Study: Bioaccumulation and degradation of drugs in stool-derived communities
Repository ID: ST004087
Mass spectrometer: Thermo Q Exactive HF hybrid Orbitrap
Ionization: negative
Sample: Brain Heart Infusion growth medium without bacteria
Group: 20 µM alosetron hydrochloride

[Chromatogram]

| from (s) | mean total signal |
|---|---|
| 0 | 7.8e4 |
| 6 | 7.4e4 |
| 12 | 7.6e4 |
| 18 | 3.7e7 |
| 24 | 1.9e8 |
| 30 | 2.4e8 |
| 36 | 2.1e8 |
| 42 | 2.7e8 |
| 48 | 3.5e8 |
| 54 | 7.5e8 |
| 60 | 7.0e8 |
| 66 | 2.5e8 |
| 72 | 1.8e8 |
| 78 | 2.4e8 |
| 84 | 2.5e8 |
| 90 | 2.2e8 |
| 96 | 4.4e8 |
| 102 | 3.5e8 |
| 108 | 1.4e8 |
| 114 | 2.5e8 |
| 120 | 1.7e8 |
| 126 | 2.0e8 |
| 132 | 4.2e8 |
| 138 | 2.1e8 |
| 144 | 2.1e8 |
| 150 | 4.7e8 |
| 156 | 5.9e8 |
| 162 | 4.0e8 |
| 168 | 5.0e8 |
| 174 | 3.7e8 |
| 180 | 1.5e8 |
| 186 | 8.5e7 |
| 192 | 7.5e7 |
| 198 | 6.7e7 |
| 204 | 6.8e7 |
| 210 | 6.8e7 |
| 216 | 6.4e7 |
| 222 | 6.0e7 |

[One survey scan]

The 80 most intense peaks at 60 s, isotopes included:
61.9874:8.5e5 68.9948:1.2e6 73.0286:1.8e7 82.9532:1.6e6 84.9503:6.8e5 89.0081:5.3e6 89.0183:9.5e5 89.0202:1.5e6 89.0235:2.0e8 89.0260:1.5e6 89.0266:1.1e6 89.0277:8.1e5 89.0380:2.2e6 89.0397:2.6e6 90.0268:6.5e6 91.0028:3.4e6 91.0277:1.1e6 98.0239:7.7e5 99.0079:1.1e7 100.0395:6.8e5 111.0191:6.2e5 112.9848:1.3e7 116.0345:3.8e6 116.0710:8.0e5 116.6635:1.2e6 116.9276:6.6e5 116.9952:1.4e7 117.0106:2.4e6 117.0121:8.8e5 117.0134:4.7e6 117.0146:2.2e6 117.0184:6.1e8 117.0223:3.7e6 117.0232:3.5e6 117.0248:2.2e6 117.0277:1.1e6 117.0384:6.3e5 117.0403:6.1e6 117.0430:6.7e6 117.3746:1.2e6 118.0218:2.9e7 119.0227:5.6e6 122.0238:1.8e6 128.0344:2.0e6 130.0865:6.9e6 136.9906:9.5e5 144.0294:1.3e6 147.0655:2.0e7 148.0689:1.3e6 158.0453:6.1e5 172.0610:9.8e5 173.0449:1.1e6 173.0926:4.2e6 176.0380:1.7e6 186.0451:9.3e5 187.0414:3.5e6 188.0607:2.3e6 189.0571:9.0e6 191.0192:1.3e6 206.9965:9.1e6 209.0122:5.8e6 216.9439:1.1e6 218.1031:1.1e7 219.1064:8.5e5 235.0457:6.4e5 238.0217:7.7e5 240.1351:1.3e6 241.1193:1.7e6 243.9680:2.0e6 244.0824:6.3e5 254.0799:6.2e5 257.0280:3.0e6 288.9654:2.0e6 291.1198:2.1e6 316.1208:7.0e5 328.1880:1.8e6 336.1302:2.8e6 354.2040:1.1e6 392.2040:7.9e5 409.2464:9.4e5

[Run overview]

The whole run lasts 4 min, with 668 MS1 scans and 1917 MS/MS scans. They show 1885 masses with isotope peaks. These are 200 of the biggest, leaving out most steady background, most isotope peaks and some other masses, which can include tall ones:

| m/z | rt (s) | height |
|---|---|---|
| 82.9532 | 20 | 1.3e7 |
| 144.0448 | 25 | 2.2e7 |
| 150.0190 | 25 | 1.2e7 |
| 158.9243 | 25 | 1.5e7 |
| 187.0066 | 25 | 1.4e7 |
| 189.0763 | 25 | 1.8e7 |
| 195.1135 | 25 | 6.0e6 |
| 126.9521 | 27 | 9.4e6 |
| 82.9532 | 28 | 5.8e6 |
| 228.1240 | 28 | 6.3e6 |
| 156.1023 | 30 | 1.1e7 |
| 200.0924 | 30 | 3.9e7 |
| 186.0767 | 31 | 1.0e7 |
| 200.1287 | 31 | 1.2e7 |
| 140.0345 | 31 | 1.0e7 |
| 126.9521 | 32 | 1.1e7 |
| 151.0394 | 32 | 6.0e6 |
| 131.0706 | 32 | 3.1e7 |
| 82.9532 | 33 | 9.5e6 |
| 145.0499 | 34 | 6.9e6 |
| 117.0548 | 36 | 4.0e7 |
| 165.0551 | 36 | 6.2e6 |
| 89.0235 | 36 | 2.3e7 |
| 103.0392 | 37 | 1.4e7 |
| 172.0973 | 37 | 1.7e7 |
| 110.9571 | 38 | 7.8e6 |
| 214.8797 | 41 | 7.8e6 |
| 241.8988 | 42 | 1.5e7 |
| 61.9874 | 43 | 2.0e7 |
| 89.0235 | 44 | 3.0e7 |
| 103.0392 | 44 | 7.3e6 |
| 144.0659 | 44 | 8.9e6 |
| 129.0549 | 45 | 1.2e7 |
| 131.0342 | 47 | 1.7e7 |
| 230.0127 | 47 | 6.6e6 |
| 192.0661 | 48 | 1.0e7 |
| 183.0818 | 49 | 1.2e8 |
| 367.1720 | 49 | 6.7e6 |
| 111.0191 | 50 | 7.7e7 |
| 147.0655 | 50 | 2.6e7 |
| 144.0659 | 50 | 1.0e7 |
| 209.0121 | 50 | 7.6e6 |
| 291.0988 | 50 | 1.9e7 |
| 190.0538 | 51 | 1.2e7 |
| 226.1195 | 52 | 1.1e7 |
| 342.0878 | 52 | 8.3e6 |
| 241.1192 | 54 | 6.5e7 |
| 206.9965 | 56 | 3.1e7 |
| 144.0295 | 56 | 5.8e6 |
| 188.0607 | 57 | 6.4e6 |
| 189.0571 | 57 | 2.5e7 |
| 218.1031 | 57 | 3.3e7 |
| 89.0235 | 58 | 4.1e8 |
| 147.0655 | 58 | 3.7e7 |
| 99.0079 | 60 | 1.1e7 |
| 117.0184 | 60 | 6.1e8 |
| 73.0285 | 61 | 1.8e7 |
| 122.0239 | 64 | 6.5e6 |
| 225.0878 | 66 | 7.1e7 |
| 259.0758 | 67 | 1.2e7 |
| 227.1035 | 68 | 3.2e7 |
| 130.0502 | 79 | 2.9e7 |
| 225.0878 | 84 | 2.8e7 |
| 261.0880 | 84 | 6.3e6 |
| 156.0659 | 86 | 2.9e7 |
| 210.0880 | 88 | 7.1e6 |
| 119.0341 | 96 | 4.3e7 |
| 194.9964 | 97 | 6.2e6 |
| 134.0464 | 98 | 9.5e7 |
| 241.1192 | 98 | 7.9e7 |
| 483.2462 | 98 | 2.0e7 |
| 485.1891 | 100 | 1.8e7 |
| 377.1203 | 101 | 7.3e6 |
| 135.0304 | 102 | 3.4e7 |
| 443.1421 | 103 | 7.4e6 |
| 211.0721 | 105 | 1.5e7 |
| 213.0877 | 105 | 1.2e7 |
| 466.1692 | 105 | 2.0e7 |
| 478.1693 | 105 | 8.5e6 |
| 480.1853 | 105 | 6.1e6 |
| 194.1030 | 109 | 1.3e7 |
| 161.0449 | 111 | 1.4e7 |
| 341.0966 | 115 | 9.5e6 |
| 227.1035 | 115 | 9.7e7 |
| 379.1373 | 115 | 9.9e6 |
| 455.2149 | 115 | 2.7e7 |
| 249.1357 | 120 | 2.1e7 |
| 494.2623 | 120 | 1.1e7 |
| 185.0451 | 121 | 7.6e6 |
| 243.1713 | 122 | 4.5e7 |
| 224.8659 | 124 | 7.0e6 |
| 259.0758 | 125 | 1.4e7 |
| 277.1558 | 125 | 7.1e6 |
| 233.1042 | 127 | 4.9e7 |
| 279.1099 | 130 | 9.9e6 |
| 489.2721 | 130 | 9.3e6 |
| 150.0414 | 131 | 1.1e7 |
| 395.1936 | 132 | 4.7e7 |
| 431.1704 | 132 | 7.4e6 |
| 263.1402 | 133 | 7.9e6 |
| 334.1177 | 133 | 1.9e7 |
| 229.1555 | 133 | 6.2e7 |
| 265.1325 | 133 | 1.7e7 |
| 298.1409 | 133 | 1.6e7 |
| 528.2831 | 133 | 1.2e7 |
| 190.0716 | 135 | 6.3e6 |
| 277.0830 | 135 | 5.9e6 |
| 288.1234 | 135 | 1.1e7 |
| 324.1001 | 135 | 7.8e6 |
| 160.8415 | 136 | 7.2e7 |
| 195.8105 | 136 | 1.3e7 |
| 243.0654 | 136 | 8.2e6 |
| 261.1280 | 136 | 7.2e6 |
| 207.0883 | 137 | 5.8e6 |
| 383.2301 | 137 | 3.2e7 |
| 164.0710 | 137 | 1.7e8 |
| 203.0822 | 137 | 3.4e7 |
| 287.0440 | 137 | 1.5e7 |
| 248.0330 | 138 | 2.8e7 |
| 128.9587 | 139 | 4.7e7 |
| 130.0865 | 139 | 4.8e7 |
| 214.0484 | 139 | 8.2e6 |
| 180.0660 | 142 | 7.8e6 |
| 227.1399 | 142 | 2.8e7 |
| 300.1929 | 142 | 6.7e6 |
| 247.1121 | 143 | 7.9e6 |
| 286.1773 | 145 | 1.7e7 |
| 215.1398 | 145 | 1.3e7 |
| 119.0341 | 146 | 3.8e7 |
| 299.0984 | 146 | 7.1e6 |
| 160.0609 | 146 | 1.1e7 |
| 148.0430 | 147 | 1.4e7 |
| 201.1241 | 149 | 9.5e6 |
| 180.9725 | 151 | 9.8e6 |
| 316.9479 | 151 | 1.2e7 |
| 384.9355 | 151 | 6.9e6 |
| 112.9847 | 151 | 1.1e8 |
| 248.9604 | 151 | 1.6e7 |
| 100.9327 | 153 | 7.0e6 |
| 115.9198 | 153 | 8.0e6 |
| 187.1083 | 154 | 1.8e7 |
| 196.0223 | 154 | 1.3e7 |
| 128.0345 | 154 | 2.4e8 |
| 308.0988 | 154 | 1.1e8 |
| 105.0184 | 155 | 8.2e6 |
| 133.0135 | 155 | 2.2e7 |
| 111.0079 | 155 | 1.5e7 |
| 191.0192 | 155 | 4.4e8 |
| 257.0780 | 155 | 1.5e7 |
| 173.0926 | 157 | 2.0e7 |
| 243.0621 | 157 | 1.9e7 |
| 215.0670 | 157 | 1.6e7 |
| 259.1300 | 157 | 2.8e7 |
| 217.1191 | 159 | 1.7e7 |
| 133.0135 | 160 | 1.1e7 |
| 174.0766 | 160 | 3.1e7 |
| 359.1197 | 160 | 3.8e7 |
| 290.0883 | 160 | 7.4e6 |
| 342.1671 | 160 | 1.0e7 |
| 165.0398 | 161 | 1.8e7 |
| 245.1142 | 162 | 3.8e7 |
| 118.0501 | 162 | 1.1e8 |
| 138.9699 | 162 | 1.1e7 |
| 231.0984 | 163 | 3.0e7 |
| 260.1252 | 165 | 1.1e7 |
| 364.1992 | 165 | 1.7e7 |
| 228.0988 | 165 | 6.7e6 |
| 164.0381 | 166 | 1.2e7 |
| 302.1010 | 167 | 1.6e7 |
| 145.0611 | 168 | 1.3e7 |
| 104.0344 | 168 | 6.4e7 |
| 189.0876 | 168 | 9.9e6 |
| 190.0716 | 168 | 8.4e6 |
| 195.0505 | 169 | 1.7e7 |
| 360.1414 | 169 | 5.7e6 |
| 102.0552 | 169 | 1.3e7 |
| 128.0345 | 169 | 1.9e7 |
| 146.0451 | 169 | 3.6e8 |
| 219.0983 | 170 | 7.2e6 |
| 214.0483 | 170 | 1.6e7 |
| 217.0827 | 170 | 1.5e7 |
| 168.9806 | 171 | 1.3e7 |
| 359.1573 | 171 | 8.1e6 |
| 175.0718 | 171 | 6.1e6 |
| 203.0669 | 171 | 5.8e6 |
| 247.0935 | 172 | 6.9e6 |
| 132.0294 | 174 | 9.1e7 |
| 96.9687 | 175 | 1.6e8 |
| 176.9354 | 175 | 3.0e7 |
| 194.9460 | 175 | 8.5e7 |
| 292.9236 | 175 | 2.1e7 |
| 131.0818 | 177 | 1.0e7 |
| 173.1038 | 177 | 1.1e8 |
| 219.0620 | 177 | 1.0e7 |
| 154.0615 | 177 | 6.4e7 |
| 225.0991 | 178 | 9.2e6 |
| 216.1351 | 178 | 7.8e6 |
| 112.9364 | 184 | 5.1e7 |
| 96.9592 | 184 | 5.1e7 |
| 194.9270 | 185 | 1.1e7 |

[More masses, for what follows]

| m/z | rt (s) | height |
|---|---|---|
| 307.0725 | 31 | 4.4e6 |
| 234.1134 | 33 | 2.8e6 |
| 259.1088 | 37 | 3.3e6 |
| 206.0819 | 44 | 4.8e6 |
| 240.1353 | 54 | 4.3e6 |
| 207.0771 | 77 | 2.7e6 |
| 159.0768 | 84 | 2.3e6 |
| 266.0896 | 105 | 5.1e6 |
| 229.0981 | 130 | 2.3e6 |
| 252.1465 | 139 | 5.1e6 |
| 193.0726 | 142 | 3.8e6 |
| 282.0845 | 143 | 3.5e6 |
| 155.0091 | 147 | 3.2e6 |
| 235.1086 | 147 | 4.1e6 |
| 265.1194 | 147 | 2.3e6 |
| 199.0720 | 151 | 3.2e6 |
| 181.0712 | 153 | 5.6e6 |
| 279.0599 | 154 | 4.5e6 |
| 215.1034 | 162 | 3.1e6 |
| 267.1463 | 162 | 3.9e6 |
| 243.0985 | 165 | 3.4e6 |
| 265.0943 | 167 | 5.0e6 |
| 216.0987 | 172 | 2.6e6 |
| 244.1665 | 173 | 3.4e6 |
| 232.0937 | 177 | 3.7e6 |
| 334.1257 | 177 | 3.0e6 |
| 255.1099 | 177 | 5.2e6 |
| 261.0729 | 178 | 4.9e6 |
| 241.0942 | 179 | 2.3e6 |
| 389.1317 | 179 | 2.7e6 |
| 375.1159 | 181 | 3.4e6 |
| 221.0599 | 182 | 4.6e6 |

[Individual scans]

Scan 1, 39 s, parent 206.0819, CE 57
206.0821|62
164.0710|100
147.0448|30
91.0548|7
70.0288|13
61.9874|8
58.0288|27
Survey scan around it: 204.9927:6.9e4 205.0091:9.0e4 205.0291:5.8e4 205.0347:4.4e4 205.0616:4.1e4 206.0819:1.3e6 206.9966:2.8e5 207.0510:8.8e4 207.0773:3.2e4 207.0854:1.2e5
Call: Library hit: N-acetylphenylalanine; C11H13NO3; [M-H]-; CC(=O)NC(Cc1ccccc1)C(=O)O.
Annotated peaks: 58.0288 C2H4NO-; 70.0288 C3H4NO-; 91.0548 C7H7-; 147.0448 C9H7O2- loss of C2H5NO; 164.0710 C9H10NO2- loss of C2H2O; 206.0821 precursor

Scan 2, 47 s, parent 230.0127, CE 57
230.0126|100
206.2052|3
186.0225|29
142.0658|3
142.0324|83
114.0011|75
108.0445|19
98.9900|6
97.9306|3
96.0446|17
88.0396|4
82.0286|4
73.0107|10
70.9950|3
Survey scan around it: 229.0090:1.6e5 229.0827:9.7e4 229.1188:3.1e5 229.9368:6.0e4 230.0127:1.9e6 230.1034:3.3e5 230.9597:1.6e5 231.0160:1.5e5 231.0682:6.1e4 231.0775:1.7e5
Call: [M-H]- of C8H9NO5S; best candidate, uncertain: O=C(O)C1CSC2(C(=O)O)CCC(=O)N12.
Annotated peaks: 73.0107 C3H5S-; 82.0286 C4H4NO-; 96.0446 C5H6NO-; 98.9900 C4H3OS-; 108.0445 C6H6NO-; 114.0011 C4H4NOS-; 142.0324 C6H8NOS- loss of C2O4; 186.0225 C7H8NO3S- loss of CO2; 230.0126 precursor
Ranked candidates for C8H9NO5S [M-H]-: O=C(O)C1CSC2(C(=O)O)CCC(=O)N12: 0.54; other: 0.46

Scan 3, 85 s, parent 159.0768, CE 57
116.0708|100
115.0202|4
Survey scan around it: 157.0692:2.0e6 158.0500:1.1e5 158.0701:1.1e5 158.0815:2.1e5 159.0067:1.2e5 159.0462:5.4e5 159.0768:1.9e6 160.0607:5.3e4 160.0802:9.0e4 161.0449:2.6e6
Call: [M-H]- of C6H12N2O3; best candidate, uncertain: N-carbamoyl-valine, CC(C)C(NC(N)=O)C(=O)O.
Annotated peaks: 116.0708 C5H10NO2- loss of HNCO
Ranked candidates for C6H12N2O3 [M-H]-: N-carbamoyl-valine, CC(C)C(NC(N)=O)C(=O)O: 0.62; other: 0.38

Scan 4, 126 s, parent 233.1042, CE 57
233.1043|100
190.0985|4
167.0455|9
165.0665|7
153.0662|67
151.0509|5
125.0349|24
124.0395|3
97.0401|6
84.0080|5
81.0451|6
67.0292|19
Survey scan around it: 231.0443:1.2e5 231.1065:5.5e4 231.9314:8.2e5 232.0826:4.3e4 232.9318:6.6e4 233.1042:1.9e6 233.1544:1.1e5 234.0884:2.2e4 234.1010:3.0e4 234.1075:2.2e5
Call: Tentative: Cyclo(his-pro) (C11H14N4O2, [M-H]-), O=C1NC(Cc2cnc[nH]2)C(=O)N2CCCC12, or a close isomer.
Annotated peaks: 67.0292 C3H3N2-; 81.0451 C4H5N2-; 84.0080 C3H2NO2-; 97.0401 C4H5N2O-; 125.0349 C5H5N2O2-; 151.0509 C7H7N2O2- loss of C4H6N2; 153.0662 C7H9N2O2- loss of C4H4N2; 165.0665 C8H9N2O2- loss of C3H4N2; 190.0985 C10H12N3O- loss of HNCO; 233.1043 precursor

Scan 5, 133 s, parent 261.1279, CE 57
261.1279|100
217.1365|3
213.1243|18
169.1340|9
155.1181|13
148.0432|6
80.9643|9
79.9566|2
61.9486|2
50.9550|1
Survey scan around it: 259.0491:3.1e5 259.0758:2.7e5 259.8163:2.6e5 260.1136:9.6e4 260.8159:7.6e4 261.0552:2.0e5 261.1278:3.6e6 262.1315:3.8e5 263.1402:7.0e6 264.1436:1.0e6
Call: [M-H]- of C11H22N2O3S; a weak lead is Leu-met, CSCCC(NC(=O)C(N)CC(C)C)C(=O)O or something close to it.
Annotated peaks: 80.9643 HO3S-; 148.0432 C5H10NO2S-; 155.1181 C8H15N2O-; 169.1340 C9H17N2O- loss of C2H4O2S; 213.1243 C10H17N2O3- loss of CH4S; 217.1365 C10H21N2OS- loss of CO2; 261.1279 precursor
Ranked candidates for C11H22N2O3S [M-H]-: H-Ile-Met-OH, CCC(C)C(N)C(=O)NC(CCSC)C(=O)O: 0.18; Leu-met, CSCCC(NC(=O)C(N)CC(C)C)C(=O)O: 0.18; other: 0.64

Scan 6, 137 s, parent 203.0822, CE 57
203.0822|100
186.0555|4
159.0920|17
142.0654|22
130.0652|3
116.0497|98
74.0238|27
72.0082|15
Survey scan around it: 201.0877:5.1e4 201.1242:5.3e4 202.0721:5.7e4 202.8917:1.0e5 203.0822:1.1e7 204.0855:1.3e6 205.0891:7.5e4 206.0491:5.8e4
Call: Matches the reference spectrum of Tryptophan. Formula C11H12N2O2, ion [M-H]-, structure NC(Cc1c[nH]c2ccccc12)C(=O)O.
Annotated peaks: 72.0082 C2H2NO2-; 74.0238 C2H4NO2- glycinate; 116.0497 C8H6N- loss of C3H5NO2; 130.0652 C9H8N- loss of C2H3NO2; 142.0654 C10H8N- loss of CH3NO2; 159.0920 C10H11N2- loss of CO2; 186.0555 C11H8NO2- loss of NH3; 203.0822 precursor

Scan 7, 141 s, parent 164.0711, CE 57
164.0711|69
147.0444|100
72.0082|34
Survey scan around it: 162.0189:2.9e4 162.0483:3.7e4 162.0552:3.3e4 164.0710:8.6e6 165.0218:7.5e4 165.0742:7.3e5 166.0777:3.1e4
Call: Best structure, with high confidence: Phenylalanine, NC(Cc1ccccc1)C(=O)O (C9H11NO2, [M-H]-). Likely class: Carboxylic acids and derivatives.
Annotated peaks: 72.0082 C2H2NO2- loss of C7H8; 147.0444 C9H7O2- loss of NH3; 164.0711 precursor
Ranked candidates for C9H11NO2 [M-H]-: Phenylalanine, NC(Cc1ccccc1)C(=O)O: 0.97; other: 0.03

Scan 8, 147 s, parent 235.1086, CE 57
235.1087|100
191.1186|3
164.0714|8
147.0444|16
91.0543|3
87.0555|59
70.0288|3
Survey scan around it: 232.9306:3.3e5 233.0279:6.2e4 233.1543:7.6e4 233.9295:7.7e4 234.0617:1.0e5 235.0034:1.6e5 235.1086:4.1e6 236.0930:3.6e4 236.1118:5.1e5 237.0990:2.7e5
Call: [M-H]- of Ala-phe (C12H16N2O3); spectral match. c1(CC(NC(=O)C(C)N)C(=O)O)ccccc1.
Annotated peaks: 87.0555 C3H7N2O-; 91.0543 C7H7-; 147.0444 C9H7O2- loss of C3H8N2O; 164.0714 C9H10NO2- loss of C3H5NO; 191.1186 C11H15N2O- loss of CO2; 235.1087 precursor

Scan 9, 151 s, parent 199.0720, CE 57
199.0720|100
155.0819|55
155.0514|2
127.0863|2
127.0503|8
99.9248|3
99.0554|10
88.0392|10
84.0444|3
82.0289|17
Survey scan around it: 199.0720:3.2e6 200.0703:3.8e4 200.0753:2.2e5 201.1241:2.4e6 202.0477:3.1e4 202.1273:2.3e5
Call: Likely 2-[[(2S)-5-oxopyrrolidine-2-carbonyl]amino]propanoic acid, CC(NC(=O)C1CCC(=O)N1)C(=O)O or a close isomer (C8H12N2O4, [M-H]-).
Annotated peaks: 82.0289 C4H4NO-; 84.0444 C4H6NO-; 88.0392 C3H6NO2-; 99.0554 C4H7N2O-; 127.0503 C5H7N2O2- loss of C3H4O2; 155.0819 C7H11N2O2- loss of CO2; 199.0720 precursor

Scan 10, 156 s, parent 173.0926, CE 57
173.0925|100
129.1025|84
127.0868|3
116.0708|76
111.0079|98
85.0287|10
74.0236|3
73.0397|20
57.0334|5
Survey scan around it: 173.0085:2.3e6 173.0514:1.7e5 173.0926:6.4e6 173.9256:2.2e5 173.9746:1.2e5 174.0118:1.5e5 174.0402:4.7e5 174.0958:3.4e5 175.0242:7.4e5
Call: [M-H]- of C7H14N2O3; a weak lead is Gly-Val, CC(C)C(NC(=O)CN)C(=O)O or something close to it.
Annotated peaks: 57.0334 C3H5O-; 73.0397 C2H5N2O-; 85.0287 C4H5O2- loss of C3H8N2O; 116.0708 C5H10NO2- loss of C2H3NO; 129.1025 C6H13N2O- loss of CO2; 173.0925 precursor

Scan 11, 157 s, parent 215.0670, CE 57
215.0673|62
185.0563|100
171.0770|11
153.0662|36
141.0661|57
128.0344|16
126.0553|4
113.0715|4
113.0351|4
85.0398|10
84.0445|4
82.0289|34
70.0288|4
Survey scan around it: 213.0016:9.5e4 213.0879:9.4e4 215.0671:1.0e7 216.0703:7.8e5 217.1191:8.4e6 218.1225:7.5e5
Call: Likely O=C1CCC(C(=O)NC(CO)C(=O)O)N1 or a close isomer (C8H12N2O5, [M-H]-).
Annotated peaks: 82.0289 C4H4NO-; 84.0445 C4H6NO-; 85.0398 C3H5N2O-; 113.0715 C5H9N2O-; 126.0553 C6H8NO2- loss of C2H3NO3; 128.0344 C5H6NO3- loss of C3H5NO2; 141.0661 C6H9N2O2- loss of C2H2O3; 153.0662 C7H9N2O2- loss of CH2O3; 171.0770 C7H11N2O3- loss of CO2; 185.0563 C7H9N2O4- loss of CH2O; 215.0673 precursor

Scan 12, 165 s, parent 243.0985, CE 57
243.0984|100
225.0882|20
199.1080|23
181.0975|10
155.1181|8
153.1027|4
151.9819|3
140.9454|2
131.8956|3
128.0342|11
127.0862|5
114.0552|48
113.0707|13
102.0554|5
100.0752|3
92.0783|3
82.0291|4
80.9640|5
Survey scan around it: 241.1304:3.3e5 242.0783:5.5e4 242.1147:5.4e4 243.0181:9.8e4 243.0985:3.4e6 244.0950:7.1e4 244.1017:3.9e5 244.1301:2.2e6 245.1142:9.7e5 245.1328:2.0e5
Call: [M-H]- of C10H16N2O5; a weak lead is Prolylglutamic acid, O=C(O)CCC(NC(=O)C1CCCN1)C(=O)O or something close to it.
Annotated peaks: 82.0291 C4H4NO-; 100.0752 C5H10NO-; 102.0554 C4H8NO2-; 113.0707 C5H9N2O-; 114.0552 C5H8NO2-; 127.0862 C6H11N2O-; 128.0342 C5H6NO3-; 153.1027 C8H13N2O- loss of C2H2O4; 155.1181 C8H15N2O- loss of C2O4; 181.0975 C9H13N2O2- loss of CH2O3; 199.1080 C9H15N2O3- loss of CO2; 225.0882 C10H13N2O4- loss of H2O; 243.0984 precursor

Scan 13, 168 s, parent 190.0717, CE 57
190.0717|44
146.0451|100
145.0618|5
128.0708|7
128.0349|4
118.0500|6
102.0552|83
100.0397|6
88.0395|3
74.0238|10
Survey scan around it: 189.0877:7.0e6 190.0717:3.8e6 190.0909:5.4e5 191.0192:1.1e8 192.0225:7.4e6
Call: [M-H]- of C7H13NO5; best candidate, uncertain: N-lactoylthreonine, CC(O)C(=O)NC(C(=O)O)C(C)O. Likely class: Carboxylic acids and derivatives.
Annotated peaks: 74.0238 C2H4NO2-; 100.0397 C4H6NO2- loss of C3H6O3; 102.0552 C4H8NO2- loss of C3H4O3; 118.0500 C4H8NO3- loss of C3H4O2; 128.0349 C5H6NO3- loss of C2H6O2; 128.0708 C6H10NO2- loss of CH2O3; 146.0451 C5H8NO4- loss of C2H4O; 190.0717 precursor
Ranked candidates for C7H13NO5 [M-H]-: N-lactoylthreonine, CC(O)C(=O)NC(C(=O)O)C(C)O: 0.65; other: 0.35

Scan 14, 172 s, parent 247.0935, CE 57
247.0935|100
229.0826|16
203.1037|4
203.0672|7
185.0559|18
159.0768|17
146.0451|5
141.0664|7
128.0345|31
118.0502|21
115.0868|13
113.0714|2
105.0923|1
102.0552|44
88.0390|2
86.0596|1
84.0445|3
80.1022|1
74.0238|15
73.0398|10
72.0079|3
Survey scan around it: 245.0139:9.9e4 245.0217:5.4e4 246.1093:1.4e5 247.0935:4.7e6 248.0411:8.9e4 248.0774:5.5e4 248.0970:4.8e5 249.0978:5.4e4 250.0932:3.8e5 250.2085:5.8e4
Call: [M-H]- of C9H16N2O6; a weak lead is Thr-Glu, CC(O)C(N)C(=O)NC(CCC(=O)O)C(=O)O or something close to it.
Annotated peaks: 72.0079 C2H2NO2-; 73.0398 C2H5N2O-; 74.0238 C2H4NO2-; 84.0445 C4H6NO-; 102.0552 C4H8NO2-; 115.0868 C5H11N2O-; 118.0502 C4H8NO3-; 128.0345 C5H6NO3-; 141.0664 C6H9N2O2-; 146.0451 C5H8NO4-; 159.0768 C6H11N2O3- loss of C3H4O3; 185.0559 C7H9N2O4- loss of C2H6O2; 203.0672 C7H11N2O5- loss of C2H4O; 203.1037 C8H15N2O4- loss of CO2; 229.0826 C9H13N2O5- loss of H2O; 247.0935 precursor

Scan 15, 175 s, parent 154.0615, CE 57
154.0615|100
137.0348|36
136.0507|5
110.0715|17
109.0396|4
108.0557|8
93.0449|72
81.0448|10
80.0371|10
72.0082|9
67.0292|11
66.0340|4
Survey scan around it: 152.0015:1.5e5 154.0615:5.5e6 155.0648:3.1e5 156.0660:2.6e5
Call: C6H9N3O2, seen as [M-H]-. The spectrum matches histidine, NC(Cc1cnc[nH]1)C(=O)O (MSI level 2).
Annotated peaks: 66.0340 C4H4N- loss of C2H4N2O2; 67.0292 C3H3N2- loss of C3H5NO2; 72.0082 C2H2NO2- loss of C4H6N2; 81.0448 C4H5N2- loss of C2H3NO2; 93.0449 C5H5N2- loss of CH3NO2; 108.0557 C5H6N3- loss of CH2O2; 109.0396 C5H5N2O- loss of CH3NO; 110.0715 C5H8N3- loss of CO2; 136.0507 C6H6N3O- loss of H2O; 137.0348 C6H5N2O2- loss of NH3; 154.0615 precursor

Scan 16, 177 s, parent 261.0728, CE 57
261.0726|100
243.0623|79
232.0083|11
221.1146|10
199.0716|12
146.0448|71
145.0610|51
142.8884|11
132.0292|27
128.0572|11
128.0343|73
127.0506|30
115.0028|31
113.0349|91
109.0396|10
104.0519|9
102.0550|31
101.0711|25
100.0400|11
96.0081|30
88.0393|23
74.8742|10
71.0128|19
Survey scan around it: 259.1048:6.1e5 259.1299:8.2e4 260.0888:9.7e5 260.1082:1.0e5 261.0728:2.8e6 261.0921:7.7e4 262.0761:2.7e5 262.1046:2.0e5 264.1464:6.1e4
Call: C9H14N2O7, [M-H]-: Asp-Glu or an isomer (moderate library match). NC(CC(=O)O)C(=O)NC(CCC(=O)O)C(=O)O.
Annotated peaks: 96.0081 C4H2NO2-; 102.0550 C4H8NO2-; 113.0349 C4H5N2O2-; 128.0343 C5H6NO3-; 146.0448 C5H8NO4-; 199.0716 C8H11N2O4- loss of CH2O3; 243.0623 C9H11N2O6- loss of H2O; 261.0726 precursor

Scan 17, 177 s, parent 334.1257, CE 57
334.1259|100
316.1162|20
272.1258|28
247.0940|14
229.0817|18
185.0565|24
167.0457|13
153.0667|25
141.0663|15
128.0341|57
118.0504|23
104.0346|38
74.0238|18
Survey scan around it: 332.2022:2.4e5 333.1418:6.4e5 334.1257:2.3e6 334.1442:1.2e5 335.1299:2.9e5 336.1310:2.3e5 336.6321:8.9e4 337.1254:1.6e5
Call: [M-H]- of C12H21N3O8; a weak lead is Thr-Glu-Ser, CC(O)C(N)C(=O)NC(CCC(=O)O)C(=O)NC(CO)C(=O)O or something close to it.
Annotated peaks: 74.0238 C2H4NO2-; 104.0346 C3H6NO3-; 118.0504 C4H8NO3-; 128.0341 C5H6NO3-; 141.0663 C6H9N2O2-; 153.0667 C7H9N2O2-; 167.0457 C7H7N2O3-; 185.0565 C7H9N2O4-; 229.0817 C9H13N2O5-; 272.1258 C11H18N3O5- loss of CH2O3; 334.1259 precursor

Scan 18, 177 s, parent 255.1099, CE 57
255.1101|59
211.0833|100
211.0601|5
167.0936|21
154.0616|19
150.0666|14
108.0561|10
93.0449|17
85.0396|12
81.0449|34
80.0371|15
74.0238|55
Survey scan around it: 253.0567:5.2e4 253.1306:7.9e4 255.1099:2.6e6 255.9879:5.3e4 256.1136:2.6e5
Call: Likely Histidylthreonine, CC(O)C(NC(=O)C(N)Cc1c[nH]cn1)C(=O)O or a close isomer (C10H16N4O4, [M-H]-).
Annotated peaks: 74.0238 C2H4NO2-; 81.0449 C4H5N2-; 85.0396 C3H5N2O-; 93.0449 C5H5N2-; 108.0561 C5H6N3-; 150.0666 C7H8N3O-; 154.0616 C6H8N3O2-; 167.0936 C7H11N4O- loss of C3H4O3; 211.0833 C8H11N4O3- loss of C2H4O; 255.1101 precursor

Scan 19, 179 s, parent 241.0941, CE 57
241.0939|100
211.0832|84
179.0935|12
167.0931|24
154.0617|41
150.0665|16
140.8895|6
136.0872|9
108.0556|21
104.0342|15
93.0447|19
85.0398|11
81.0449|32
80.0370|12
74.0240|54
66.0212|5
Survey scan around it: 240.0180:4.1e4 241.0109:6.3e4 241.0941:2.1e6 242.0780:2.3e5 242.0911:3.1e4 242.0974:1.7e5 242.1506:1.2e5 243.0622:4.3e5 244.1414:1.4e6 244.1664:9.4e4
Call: [M-H]- of C9H14N4O4; a weak lead is Histidylserine, NC(Cc1c[nH]cn1)C(=O)NC(CO)C(=O)O or something close to it. Likely class: Carboxylic acids and derivatives.
Annotated peaks: 74.0240 C2H4NO2-; 81.0449 C4H5N2-; 85.0398 C3H5N2O-; 93.0447 C5H5N2-; 104.0342 C3H6NO3-; 108.0556 C5H6N3-; 136.0872 C7H10N3-; 150.0665 C7H8N3O- loss of C2H5NO3; 154.0617 C6H8N3O2- loss of C3H5NO2; 167.0931 C7H11N4O- loss of C2H2O3; 179.0935 C8H11N4O- loss of CH2O3; 211.0832 C8H11N4O3- loss of CH2O; 241.0939 precursor

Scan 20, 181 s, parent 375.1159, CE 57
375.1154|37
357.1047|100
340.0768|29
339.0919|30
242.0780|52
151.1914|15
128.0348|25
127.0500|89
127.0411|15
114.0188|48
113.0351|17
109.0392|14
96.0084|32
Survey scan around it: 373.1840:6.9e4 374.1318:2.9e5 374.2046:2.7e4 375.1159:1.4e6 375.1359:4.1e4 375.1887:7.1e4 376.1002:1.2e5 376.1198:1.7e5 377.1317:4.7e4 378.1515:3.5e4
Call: Likely Asp-Glu-Asn, NC(=O)CC(NC(=O)C(CCC(=O)O)NC(=O)C(N)CC(=O)O)C(=O)O or a close isomer (C13H20N4O9, [M-H]-).
Annotated peaks: 96.0084 C4H2NO2-; 109.0392 C5H5N2O-; 113.0351 C4H5N2O2-; 114.0188 C4H4NO3-; 127.0500 C5H7N2O2-; 128.0348 C5H6NO3-; 339.0919 C13H15N4O7- loss of 2 H2O; 340.0768 C13H14N3O8- loss of H2O + NH3; 357.1047 C13H17N4O8- loss of H2O; 375.1154 precursor

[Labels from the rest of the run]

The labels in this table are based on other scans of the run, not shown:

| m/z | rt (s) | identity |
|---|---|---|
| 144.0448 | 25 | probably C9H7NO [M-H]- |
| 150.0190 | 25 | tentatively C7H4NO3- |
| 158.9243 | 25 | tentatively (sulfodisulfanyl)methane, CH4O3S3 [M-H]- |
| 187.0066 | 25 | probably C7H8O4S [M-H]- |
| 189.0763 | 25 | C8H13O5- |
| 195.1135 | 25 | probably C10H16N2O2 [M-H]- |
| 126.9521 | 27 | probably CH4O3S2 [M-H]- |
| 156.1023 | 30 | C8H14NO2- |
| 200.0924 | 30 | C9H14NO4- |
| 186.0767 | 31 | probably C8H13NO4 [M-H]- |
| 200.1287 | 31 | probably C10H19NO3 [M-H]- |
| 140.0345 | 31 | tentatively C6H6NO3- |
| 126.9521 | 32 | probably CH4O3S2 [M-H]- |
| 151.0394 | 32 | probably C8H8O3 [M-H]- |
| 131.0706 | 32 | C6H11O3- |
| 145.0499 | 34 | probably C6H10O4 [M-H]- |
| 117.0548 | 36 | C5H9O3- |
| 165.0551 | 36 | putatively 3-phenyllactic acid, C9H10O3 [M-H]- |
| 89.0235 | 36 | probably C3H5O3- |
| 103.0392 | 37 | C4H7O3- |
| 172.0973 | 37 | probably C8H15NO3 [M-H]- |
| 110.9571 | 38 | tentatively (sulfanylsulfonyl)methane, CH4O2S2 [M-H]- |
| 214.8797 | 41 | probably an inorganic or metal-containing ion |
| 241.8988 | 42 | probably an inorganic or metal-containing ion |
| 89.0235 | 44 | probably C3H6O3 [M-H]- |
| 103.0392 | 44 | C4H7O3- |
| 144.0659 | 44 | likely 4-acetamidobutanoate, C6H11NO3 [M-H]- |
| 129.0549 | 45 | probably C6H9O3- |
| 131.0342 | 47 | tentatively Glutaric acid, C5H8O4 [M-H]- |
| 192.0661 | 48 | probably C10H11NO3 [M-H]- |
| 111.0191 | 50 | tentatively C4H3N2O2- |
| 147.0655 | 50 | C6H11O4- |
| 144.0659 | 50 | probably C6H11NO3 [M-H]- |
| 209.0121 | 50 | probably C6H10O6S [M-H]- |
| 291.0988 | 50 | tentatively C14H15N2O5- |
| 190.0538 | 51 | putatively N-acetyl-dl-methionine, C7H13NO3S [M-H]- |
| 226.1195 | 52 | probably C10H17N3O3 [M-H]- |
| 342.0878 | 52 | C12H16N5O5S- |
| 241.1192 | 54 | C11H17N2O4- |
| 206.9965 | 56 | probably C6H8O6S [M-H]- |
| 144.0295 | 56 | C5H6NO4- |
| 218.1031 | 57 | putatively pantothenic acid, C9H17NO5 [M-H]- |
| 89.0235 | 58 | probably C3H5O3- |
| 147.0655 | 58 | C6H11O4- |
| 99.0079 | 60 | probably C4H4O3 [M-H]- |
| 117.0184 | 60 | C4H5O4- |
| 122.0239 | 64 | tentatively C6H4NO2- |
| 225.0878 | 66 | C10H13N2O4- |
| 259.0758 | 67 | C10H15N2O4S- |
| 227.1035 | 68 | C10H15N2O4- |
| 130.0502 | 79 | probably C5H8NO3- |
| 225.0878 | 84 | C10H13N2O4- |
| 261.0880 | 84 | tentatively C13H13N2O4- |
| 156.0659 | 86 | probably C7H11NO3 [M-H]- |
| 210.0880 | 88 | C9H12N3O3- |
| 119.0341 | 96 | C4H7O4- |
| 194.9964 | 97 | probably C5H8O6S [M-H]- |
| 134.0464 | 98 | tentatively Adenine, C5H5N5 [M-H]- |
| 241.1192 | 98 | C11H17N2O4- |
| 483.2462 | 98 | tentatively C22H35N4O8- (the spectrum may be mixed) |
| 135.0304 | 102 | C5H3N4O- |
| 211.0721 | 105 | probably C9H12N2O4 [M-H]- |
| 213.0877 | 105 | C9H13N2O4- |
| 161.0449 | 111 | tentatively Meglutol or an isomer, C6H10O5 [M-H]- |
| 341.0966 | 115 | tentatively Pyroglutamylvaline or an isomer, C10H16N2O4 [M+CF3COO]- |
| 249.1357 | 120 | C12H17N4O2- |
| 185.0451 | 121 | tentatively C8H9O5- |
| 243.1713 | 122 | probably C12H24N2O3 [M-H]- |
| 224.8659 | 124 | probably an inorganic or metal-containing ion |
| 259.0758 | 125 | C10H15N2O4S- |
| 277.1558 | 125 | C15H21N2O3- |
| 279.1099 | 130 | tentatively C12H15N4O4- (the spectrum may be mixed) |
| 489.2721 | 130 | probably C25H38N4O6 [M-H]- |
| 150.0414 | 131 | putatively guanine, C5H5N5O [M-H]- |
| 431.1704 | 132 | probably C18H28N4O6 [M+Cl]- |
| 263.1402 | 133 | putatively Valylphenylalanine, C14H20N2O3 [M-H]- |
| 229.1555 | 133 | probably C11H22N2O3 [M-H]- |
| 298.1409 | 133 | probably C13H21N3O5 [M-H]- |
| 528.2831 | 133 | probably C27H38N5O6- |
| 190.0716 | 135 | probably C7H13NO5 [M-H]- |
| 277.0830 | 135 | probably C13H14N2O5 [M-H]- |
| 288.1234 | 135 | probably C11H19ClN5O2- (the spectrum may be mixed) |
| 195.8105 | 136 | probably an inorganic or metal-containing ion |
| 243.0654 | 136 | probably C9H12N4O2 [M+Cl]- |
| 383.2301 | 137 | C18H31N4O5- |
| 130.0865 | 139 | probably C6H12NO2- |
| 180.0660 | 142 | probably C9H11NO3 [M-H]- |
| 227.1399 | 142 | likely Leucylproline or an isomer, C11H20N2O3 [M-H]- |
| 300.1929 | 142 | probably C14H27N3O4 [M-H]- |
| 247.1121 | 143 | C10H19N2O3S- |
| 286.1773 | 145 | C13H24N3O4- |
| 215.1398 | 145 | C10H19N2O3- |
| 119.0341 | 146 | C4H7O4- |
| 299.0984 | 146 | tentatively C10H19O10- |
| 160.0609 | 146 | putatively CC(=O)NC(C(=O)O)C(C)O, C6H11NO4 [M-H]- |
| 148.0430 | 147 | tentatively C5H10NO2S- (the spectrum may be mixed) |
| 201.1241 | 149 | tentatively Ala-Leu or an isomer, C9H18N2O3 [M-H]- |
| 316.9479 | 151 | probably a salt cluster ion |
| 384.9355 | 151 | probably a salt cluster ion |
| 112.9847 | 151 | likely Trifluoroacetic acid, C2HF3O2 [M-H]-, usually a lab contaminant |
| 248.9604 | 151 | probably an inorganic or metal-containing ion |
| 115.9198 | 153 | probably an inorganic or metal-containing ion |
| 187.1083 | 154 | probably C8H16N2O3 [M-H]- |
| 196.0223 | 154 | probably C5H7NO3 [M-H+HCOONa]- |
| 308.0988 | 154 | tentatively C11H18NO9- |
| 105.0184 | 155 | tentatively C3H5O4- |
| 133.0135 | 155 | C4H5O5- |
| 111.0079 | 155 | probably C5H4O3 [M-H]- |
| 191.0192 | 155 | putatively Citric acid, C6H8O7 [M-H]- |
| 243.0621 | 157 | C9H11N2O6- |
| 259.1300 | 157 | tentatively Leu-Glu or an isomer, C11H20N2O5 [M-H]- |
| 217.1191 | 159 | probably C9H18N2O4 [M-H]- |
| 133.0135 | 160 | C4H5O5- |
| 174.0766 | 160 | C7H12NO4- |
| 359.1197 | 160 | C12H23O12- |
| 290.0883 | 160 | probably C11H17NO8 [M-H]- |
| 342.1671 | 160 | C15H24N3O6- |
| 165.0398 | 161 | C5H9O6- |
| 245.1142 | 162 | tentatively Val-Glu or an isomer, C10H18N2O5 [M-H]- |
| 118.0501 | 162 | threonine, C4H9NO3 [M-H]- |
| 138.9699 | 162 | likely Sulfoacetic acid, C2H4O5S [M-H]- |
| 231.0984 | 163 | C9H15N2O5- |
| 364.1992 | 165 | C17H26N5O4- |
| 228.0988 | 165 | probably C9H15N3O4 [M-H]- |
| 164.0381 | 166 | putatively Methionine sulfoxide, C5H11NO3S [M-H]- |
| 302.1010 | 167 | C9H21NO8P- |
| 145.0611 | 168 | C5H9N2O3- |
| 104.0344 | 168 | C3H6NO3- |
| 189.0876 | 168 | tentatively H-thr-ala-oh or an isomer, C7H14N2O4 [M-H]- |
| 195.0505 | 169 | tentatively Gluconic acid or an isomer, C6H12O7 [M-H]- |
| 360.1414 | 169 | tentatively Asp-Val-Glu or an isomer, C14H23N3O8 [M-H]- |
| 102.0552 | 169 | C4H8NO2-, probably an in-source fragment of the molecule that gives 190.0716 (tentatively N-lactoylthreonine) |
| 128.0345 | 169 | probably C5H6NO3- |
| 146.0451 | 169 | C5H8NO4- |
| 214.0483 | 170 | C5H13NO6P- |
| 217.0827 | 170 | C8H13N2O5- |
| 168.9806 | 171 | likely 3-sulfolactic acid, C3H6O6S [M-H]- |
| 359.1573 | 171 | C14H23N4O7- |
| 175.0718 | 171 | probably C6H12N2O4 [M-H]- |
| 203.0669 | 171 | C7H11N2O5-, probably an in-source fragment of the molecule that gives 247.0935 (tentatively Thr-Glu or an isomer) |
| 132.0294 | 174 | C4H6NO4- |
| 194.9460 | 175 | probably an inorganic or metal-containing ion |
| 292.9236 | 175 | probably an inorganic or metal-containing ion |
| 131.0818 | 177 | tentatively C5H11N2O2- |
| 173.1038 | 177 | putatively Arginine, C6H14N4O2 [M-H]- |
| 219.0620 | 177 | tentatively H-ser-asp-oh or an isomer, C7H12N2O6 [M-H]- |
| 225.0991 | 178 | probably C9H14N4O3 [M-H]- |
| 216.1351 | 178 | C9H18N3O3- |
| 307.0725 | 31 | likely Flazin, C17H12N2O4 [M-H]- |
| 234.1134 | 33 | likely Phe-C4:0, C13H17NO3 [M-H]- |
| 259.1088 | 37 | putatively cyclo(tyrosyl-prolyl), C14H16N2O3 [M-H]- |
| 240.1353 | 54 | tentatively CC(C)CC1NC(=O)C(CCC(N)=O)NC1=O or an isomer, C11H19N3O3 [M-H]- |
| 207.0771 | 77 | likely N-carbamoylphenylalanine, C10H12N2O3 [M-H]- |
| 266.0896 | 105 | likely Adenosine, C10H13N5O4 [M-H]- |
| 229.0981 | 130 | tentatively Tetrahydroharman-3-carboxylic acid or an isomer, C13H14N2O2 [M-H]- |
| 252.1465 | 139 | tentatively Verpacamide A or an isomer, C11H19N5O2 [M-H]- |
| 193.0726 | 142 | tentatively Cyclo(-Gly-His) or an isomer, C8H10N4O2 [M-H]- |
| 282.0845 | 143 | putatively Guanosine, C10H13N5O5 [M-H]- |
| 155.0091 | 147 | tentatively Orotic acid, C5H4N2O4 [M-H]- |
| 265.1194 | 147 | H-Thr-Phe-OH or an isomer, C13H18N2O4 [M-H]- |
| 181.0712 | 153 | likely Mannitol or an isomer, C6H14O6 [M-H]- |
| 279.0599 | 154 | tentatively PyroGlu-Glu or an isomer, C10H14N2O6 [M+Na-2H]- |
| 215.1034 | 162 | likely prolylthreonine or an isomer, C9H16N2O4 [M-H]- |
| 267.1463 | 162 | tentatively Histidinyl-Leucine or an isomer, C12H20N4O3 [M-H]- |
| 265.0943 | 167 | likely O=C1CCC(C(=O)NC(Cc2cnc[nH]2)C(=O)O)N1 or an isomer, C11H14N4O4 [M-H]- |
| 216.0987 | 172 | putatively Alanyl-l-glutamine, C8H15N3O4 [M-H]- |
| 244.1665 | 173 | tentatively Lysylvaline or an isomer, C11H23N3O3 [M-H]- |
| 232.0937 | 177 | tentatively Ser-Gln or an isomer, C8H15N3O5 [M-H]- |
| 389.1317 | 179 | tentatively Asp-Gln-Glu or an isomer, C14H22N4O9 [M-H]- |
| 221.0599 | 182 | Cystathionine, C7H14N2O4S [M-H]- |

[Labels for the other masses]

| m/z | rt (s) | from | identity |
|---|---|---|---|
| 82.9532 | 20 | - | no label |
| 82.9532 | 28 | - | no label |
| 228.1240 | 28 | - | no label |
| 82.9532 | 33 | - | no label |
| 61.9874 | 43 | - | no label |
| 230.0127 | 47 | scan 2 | tentatively O=C(O)C1CSC2(C(=O)O)CCC(=O)N12, C8H9NO5S [M-H]- |
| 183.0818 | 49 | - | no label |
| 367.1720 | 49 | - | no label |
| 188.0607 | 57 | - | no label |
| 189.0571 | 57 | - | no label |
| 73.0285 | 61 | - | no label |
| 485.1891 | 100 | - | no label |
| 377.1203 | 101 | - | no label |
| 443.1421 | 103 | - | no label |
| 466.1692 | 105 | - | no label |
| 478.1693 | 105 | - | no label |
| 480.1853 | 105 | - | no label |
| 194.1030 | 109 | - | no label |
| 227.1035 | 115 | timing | probably [M-H]- of the molecule that gives 341.0966 (tentatively Pyroglutamylvaline or an isomer) |
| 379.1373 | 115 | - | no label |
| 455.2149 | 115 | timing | probably [2M-H]- of the molecule that gives 341.0966 (tentatively Pyroglutamylvaline or an isomer) |
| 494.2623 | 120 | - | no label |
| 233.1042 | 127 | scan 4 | tentatively Cyclo(his-pro) or an isomer, C11H14N4O2 [M-H]- |
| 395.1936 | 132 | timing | probably [M-H]- of the molecule that gives 431.1704 (C18H28N4O6) |
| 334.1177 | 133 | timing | probably [M+Cl]- of the molecule that gives 298.1409 (C13H21N3O5) |
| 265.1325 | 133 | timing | probably [M+Cl]- of the molecule that gives 229.1555 (C11H22N2O3) |
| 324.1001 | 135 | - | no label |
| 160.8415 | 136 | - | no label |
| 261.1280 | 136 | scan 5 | tentatively Leu-met or an isomer, C11H22N2O3S [M-H]- |
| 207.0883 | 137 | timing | probably [M-H]- of the molecule that gives 243.0654 (C9H12N4O2) |
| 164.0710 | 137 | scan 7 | Phenylalanine, C9H11NO2 [M-H]- |
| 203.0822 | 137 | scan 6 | putatively Tryptophan, C11H12N2O2 [M-H]- |
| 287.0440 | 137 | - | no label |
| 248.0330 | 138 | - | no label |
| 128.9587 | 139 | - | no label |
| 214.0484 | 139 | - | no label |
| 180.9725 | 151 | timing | probably [M-H+HCOONa]- of the molecule that gives 112.9847 (likely Trifluoroacetic acid), usually a lab contaminant |
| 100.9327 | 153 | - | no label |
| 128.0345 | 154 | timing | probably [M-H]- of the molecule that gives 196.0223 (C5H7NO3) |
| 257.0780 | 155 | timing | probably [M-H]- of the molecule that gives 279.0599 (tentatively PyroGlu-Glu or an isomer) |
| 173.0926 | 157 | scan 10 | tentatively Gly-Val or an isomer, C7H14N2O3 [M-H]- |
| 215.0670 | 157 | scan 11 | likely O=C1CCC(C(=O)NC(CO)C(=O)O)N1 or an isomer, C8H12N2O5 [M-H]- |
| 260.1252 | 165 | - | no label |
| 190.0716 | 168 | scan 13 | tentatively N-lactoylthreonine, C7H13NO5 [M-H]- |
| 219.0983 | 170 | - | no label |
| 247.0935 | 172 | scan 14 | tentatively Thr-Glu or an isomer, C9H16N2O6 [M-H]- |
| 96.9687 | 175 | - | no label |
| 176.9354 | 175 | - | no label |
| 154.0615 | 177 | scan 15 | putatively histidine, C6H9N3O2 [M-H]- |
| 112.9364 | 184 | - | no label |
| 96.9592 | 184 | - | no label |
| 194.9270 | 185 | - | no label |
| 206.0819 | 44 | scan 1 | putatively N-acetylphenylalanine, C11H13NO3 [M-H]- |
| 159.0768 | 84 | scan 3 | tentatively N-carbamoyl-valine, C6H12N2O3 [M-H]- |
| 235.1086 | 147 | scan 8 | putatively Ala-phe, C12H16N2O3 [M-H]- |
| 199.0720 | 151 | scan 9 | likely 2-[[(2S)-5-oxopyrrolidine-2-carbonyl]amino]propanoic acid or an isomer, C8H12N2O4 [M-H]- |
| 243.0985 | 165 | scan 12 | tentatively Prolylglutamic acid or an isomer, C10H16N2O5 [M-H]- |
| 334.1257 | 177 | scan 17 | tentatively Thr-Glu-Ser or an isomer, C12H21N3O8 [M-H]- |
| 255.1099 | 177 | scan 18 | likely Histidylthreonine or an isomer, C10H16N4O4 [M-H]- |
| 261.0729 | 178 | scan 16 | tentatively Asp-Glu or an isomer, C9H14N2O7 [M-H]- |
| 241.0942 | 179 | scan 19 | tentatively Histidylserine or an isomer, C9H14N4O4 [M-H]- |
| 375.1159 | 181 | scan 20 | likely Asp-Glu-Asn or an isomer, C13H20N4O9 [M-H]- |

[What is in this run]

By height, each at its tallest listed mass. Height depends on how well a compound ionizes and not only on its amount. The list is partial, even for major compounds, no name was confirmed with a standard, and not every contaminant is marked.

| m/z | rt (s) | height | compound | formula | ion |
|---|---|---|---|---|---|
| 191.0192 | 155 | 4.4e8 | putatively Citric acid | C6H8O7 | [M-H]- |
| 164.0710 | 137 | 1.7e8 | Phenylalanine | C9H11NO2 | [M-H]- |
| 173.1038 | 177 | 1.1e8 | putatively Arginine | C6H14N4O2 | [M-H]- |
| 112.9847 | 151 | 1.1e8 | likely Trifluoroacetic acid, usually a lab contaminant | C2HF3O2 | [M-H]- |
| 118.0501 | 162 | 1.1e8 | threonine | C4H9NO3 | [M-H]- |
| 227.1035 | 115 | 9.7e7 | tentatively Pyroglutamylvaline or an isomer | C10H16N2O4 | probably [M-H]- |
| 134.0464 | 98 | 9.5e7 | tentatively Adenine | C5H5N5 | [M-H]- |
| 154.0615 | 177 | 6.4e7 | putatively histidine | C6H9N3O2 | [M-H]- |
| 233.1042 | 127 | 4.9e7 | tentatively Cyclo(his-pro) or an isomer | C11H14N4O2 | [M-H]- |
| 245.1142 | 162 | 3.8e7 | tentatively Val-Glu or an isomer | C10H18N2O5 | [M-H]- |
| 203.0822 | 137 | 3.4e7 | putatively Tryptophan | C11H12N2O2 | [M-H]- |
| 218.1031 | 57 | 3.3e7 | putatively pantothenic acid | C9H17NO5 | [M-H]- |
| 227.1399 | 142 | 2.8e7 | likely Leucylproline or an isomer | C11H20N2O3 | [M-H]- |
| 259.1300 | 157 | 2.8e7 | tentatively Leu-Glu or an isomer | C11H20N2O5 | [M-H]- |
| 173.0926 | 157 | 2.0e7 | tentatively Gly-Val or an isomer | C7H14N2O3 | [M-H]- |
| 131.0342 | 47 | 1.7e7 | tentatively Glutaric acid | C5H8O4 | [M-H]- |
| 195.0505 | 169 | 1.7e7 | tentatively Gluconic acid or an isomer | C6H12O7 | [M-H]- |
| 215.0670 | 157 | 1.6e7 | likely O=C1CCC(C(=O)NC(CO)C(=O)O)N1 or an isomer | C8H12N2O5 | [M-H]- |
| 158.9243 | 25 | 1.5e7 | tentatively (sulfodisulfanyl)methane | CH4O3S3 | [M-H]- |
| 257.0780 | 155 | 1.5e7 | tentatively PyroGlu-Glu or an isomer | C10H14N2O6 | probably [M-H]- |
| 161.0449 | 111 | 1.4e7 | tentatively Meglutol or an isomer | C6H10O5 | [M-H]- |
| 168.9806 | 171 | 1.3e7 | likely 3-sulfolactic acid | C3H6O6S | [M-H]- |
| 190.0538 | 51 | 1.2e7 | putatively N-acetyl-dl-methionine | C7H13NO3S | [M-H]- |
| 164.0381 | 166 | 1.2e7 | putatively Methionine sulfoxide | C5H11NO3S | [M-H]- |
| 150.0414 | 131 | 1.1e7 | putatively guanine | C5H5N5O | [M-H]- |
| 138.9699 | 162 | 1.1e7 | likely Sulfoacetic acid | C2H4O5S | [M-H]- |
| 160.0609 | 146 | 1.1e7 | putatively CC(=O)NC(C(=O)O)C(C)O | C6H11NO4 | [M-H]- |
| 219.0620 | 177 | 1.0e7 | tentatively H-ser-asp-oh or an isomer | C7H12N2O6 | [M-H]- |
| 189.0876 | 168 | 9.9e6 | tentatively H-thr-ala-oh or an isomer | C7H14N2O4 | [M-H]- |
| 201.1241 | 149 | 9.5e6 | tentatively Ala-Leu or an isomer | C9H18N2O3 | [M-H]- |
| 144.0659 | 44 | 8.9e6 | likely 4-acetamidobutanoate | C6H11NO3 | [M-H]- |
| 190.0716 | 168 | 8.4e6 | tentatively N-lactoylthreonine | C7H13NO5 | [M-H]- |
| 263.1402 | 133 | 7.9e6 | putatively Valylphenylalanine | C14H20N2O3 | [M-H]- |
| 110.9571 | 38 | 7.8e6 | tentatively (sulfanylsulfonyl)methane | CH4O2S2 | [M-H]- |
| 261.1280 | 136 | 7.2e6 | tentatively Leu-met or an isomer | C11H22N2O3S | [M-H]- |
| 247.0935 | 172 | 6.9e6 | tentatively Thr-Glu or an isomer | C9H16N2O6 | [M-H]- |
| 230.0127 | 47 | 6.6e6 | tentatively O=C(O)C1CSC2(C(=O)O)CCC(=O)N12 | C8H9NO5S | [M-H]- |
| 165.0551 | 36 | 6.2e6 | putatively 3-phenyllactic acid | C9H10O3 | [M-H]- |
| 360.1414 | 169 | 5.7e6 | tentatively Asp-Val-Glu or an isomer | C14H23N3O8 | [M-H]- |
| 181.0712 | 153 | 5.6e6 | likely Mannitol or an isomer | C6H14O6 | [M-H]- |
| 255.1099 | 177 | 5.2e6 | likely Histidylthreonine or an isomer | C10H16N4O4 | [M-H]- |
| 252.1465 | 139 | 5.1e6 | tentatively Verpacamide A or an isomer | C11H19N5O2 | [M-H]- |
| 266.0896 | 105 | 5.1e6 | likely Adenosine | C10H13N5O4 | [M-H]- |
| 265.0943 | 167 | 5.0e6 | likely O=C1CCC(C(=O)NC(Cc2cnc[nH]2)C(=O)O)N1 or an isomer | C11H14N4O4 | [M-H]- |
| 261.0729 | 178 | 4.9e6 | tentatively Asp-Glu or an isomer | C9H14N2O7 | [M-H]- |
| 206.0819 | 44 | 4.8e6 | putatively N-acetylphenylalanine | C11H13NO3 | [M-H]- |
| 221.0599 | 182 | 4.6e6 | Cystathionine | C7H14N2O4S | [M-H]- |
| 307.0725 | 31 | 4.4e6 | likely Flazin | C17H12N2O4 | [M-H]- |
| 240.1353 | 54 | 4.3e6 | tentatively CC(C)CC1NC(=O)C(CCC(N)=O)NC1=O or an isomer | C11H19N3O3 | [M-H]- |
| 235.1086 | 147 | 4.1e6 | putatively Ala-phe | C12H16N2O3 | [M-H]- |
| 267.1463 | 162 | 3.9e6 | tentatively Histidinyl-Leucine or an isomer | C12H20N4O3 | [M-H]- |
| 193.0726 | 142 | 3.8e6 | tentatively Cyclo(-Gly-His) or an isomer | C8H10N4O2 | [M-H]- |
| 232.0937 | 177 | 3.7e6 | tentatively Ser-Gln or an isomer | C8H15N3O5 | [M-H]- |
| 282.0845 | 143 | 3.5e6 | putatively Guanosine | C10H13N5O5 | [M-H]- |
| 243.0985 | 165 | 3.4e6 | tentatively Prolylglutamic acid or an isomer | C10H16N2O5 | [M-H]- |
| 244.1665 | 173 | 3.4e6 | tentatively Lysylvaline or an isomer | C11H23N3O3 | [M-H]- |
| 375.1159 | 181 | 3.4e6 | likely Asp-Glu-Asn or an isomer | C13H20N4O9 | [M-H]- |
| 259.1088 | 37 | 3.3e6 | putatively cyclo(tyrosyl-prolyl) | C14H16N2O3 | [M-H]- |
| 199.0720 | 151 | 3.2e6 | likely 2-[[(2S)-5-oxopyrrolidine-2-carbonyl]amino]propanoic acid or an isomer | C8H12N2O4 | [M-H]- |
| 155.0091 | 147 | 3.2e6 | tentatively Orotic acid | C5H4N2O4 | [M-H]- |
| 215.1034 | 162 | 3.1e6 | likely prolylthreonine or an isomer | C9H16N2O4 | [M-H]- |
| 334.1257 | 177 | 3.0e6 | tentatively Thr-Glu-Ser or an isomer | C12H21N3O8 | [M-H]- |
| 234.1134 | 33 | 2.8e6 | likely Phe-C4:0 | C13H17NO3 | [M-H]- |
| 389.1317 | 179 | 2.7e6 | tentatively Asp-Gln-Glu or an isomer | C14H22N4O9 | [M-H]- |
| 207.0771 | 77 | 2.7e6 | likely N-carbamoylphenylalanine | C10H12N2O3 | [M-H]- |
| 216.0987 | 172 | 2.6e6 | putatively Alanyl-l-glutamine | C8H15N3O4 | [M-H]- |
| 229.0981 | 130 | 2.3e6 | tentatively Tetrahydroharman-3-carboxylic acid or an isomer | C13H14N2O2 | [M-H]- |
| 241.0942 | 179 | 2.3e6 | tentatively Histidylserine or an isomer | C9H14N4O4 | [M-H]- |
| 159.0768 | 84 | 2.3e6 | tentatively N-carbamoyl-valine | C6H12N2O3 | [M-H]- |
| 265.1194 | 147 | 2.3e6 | H-Thr-Phe-OH or an isomer | C13H18N2O4 | [M-H]- |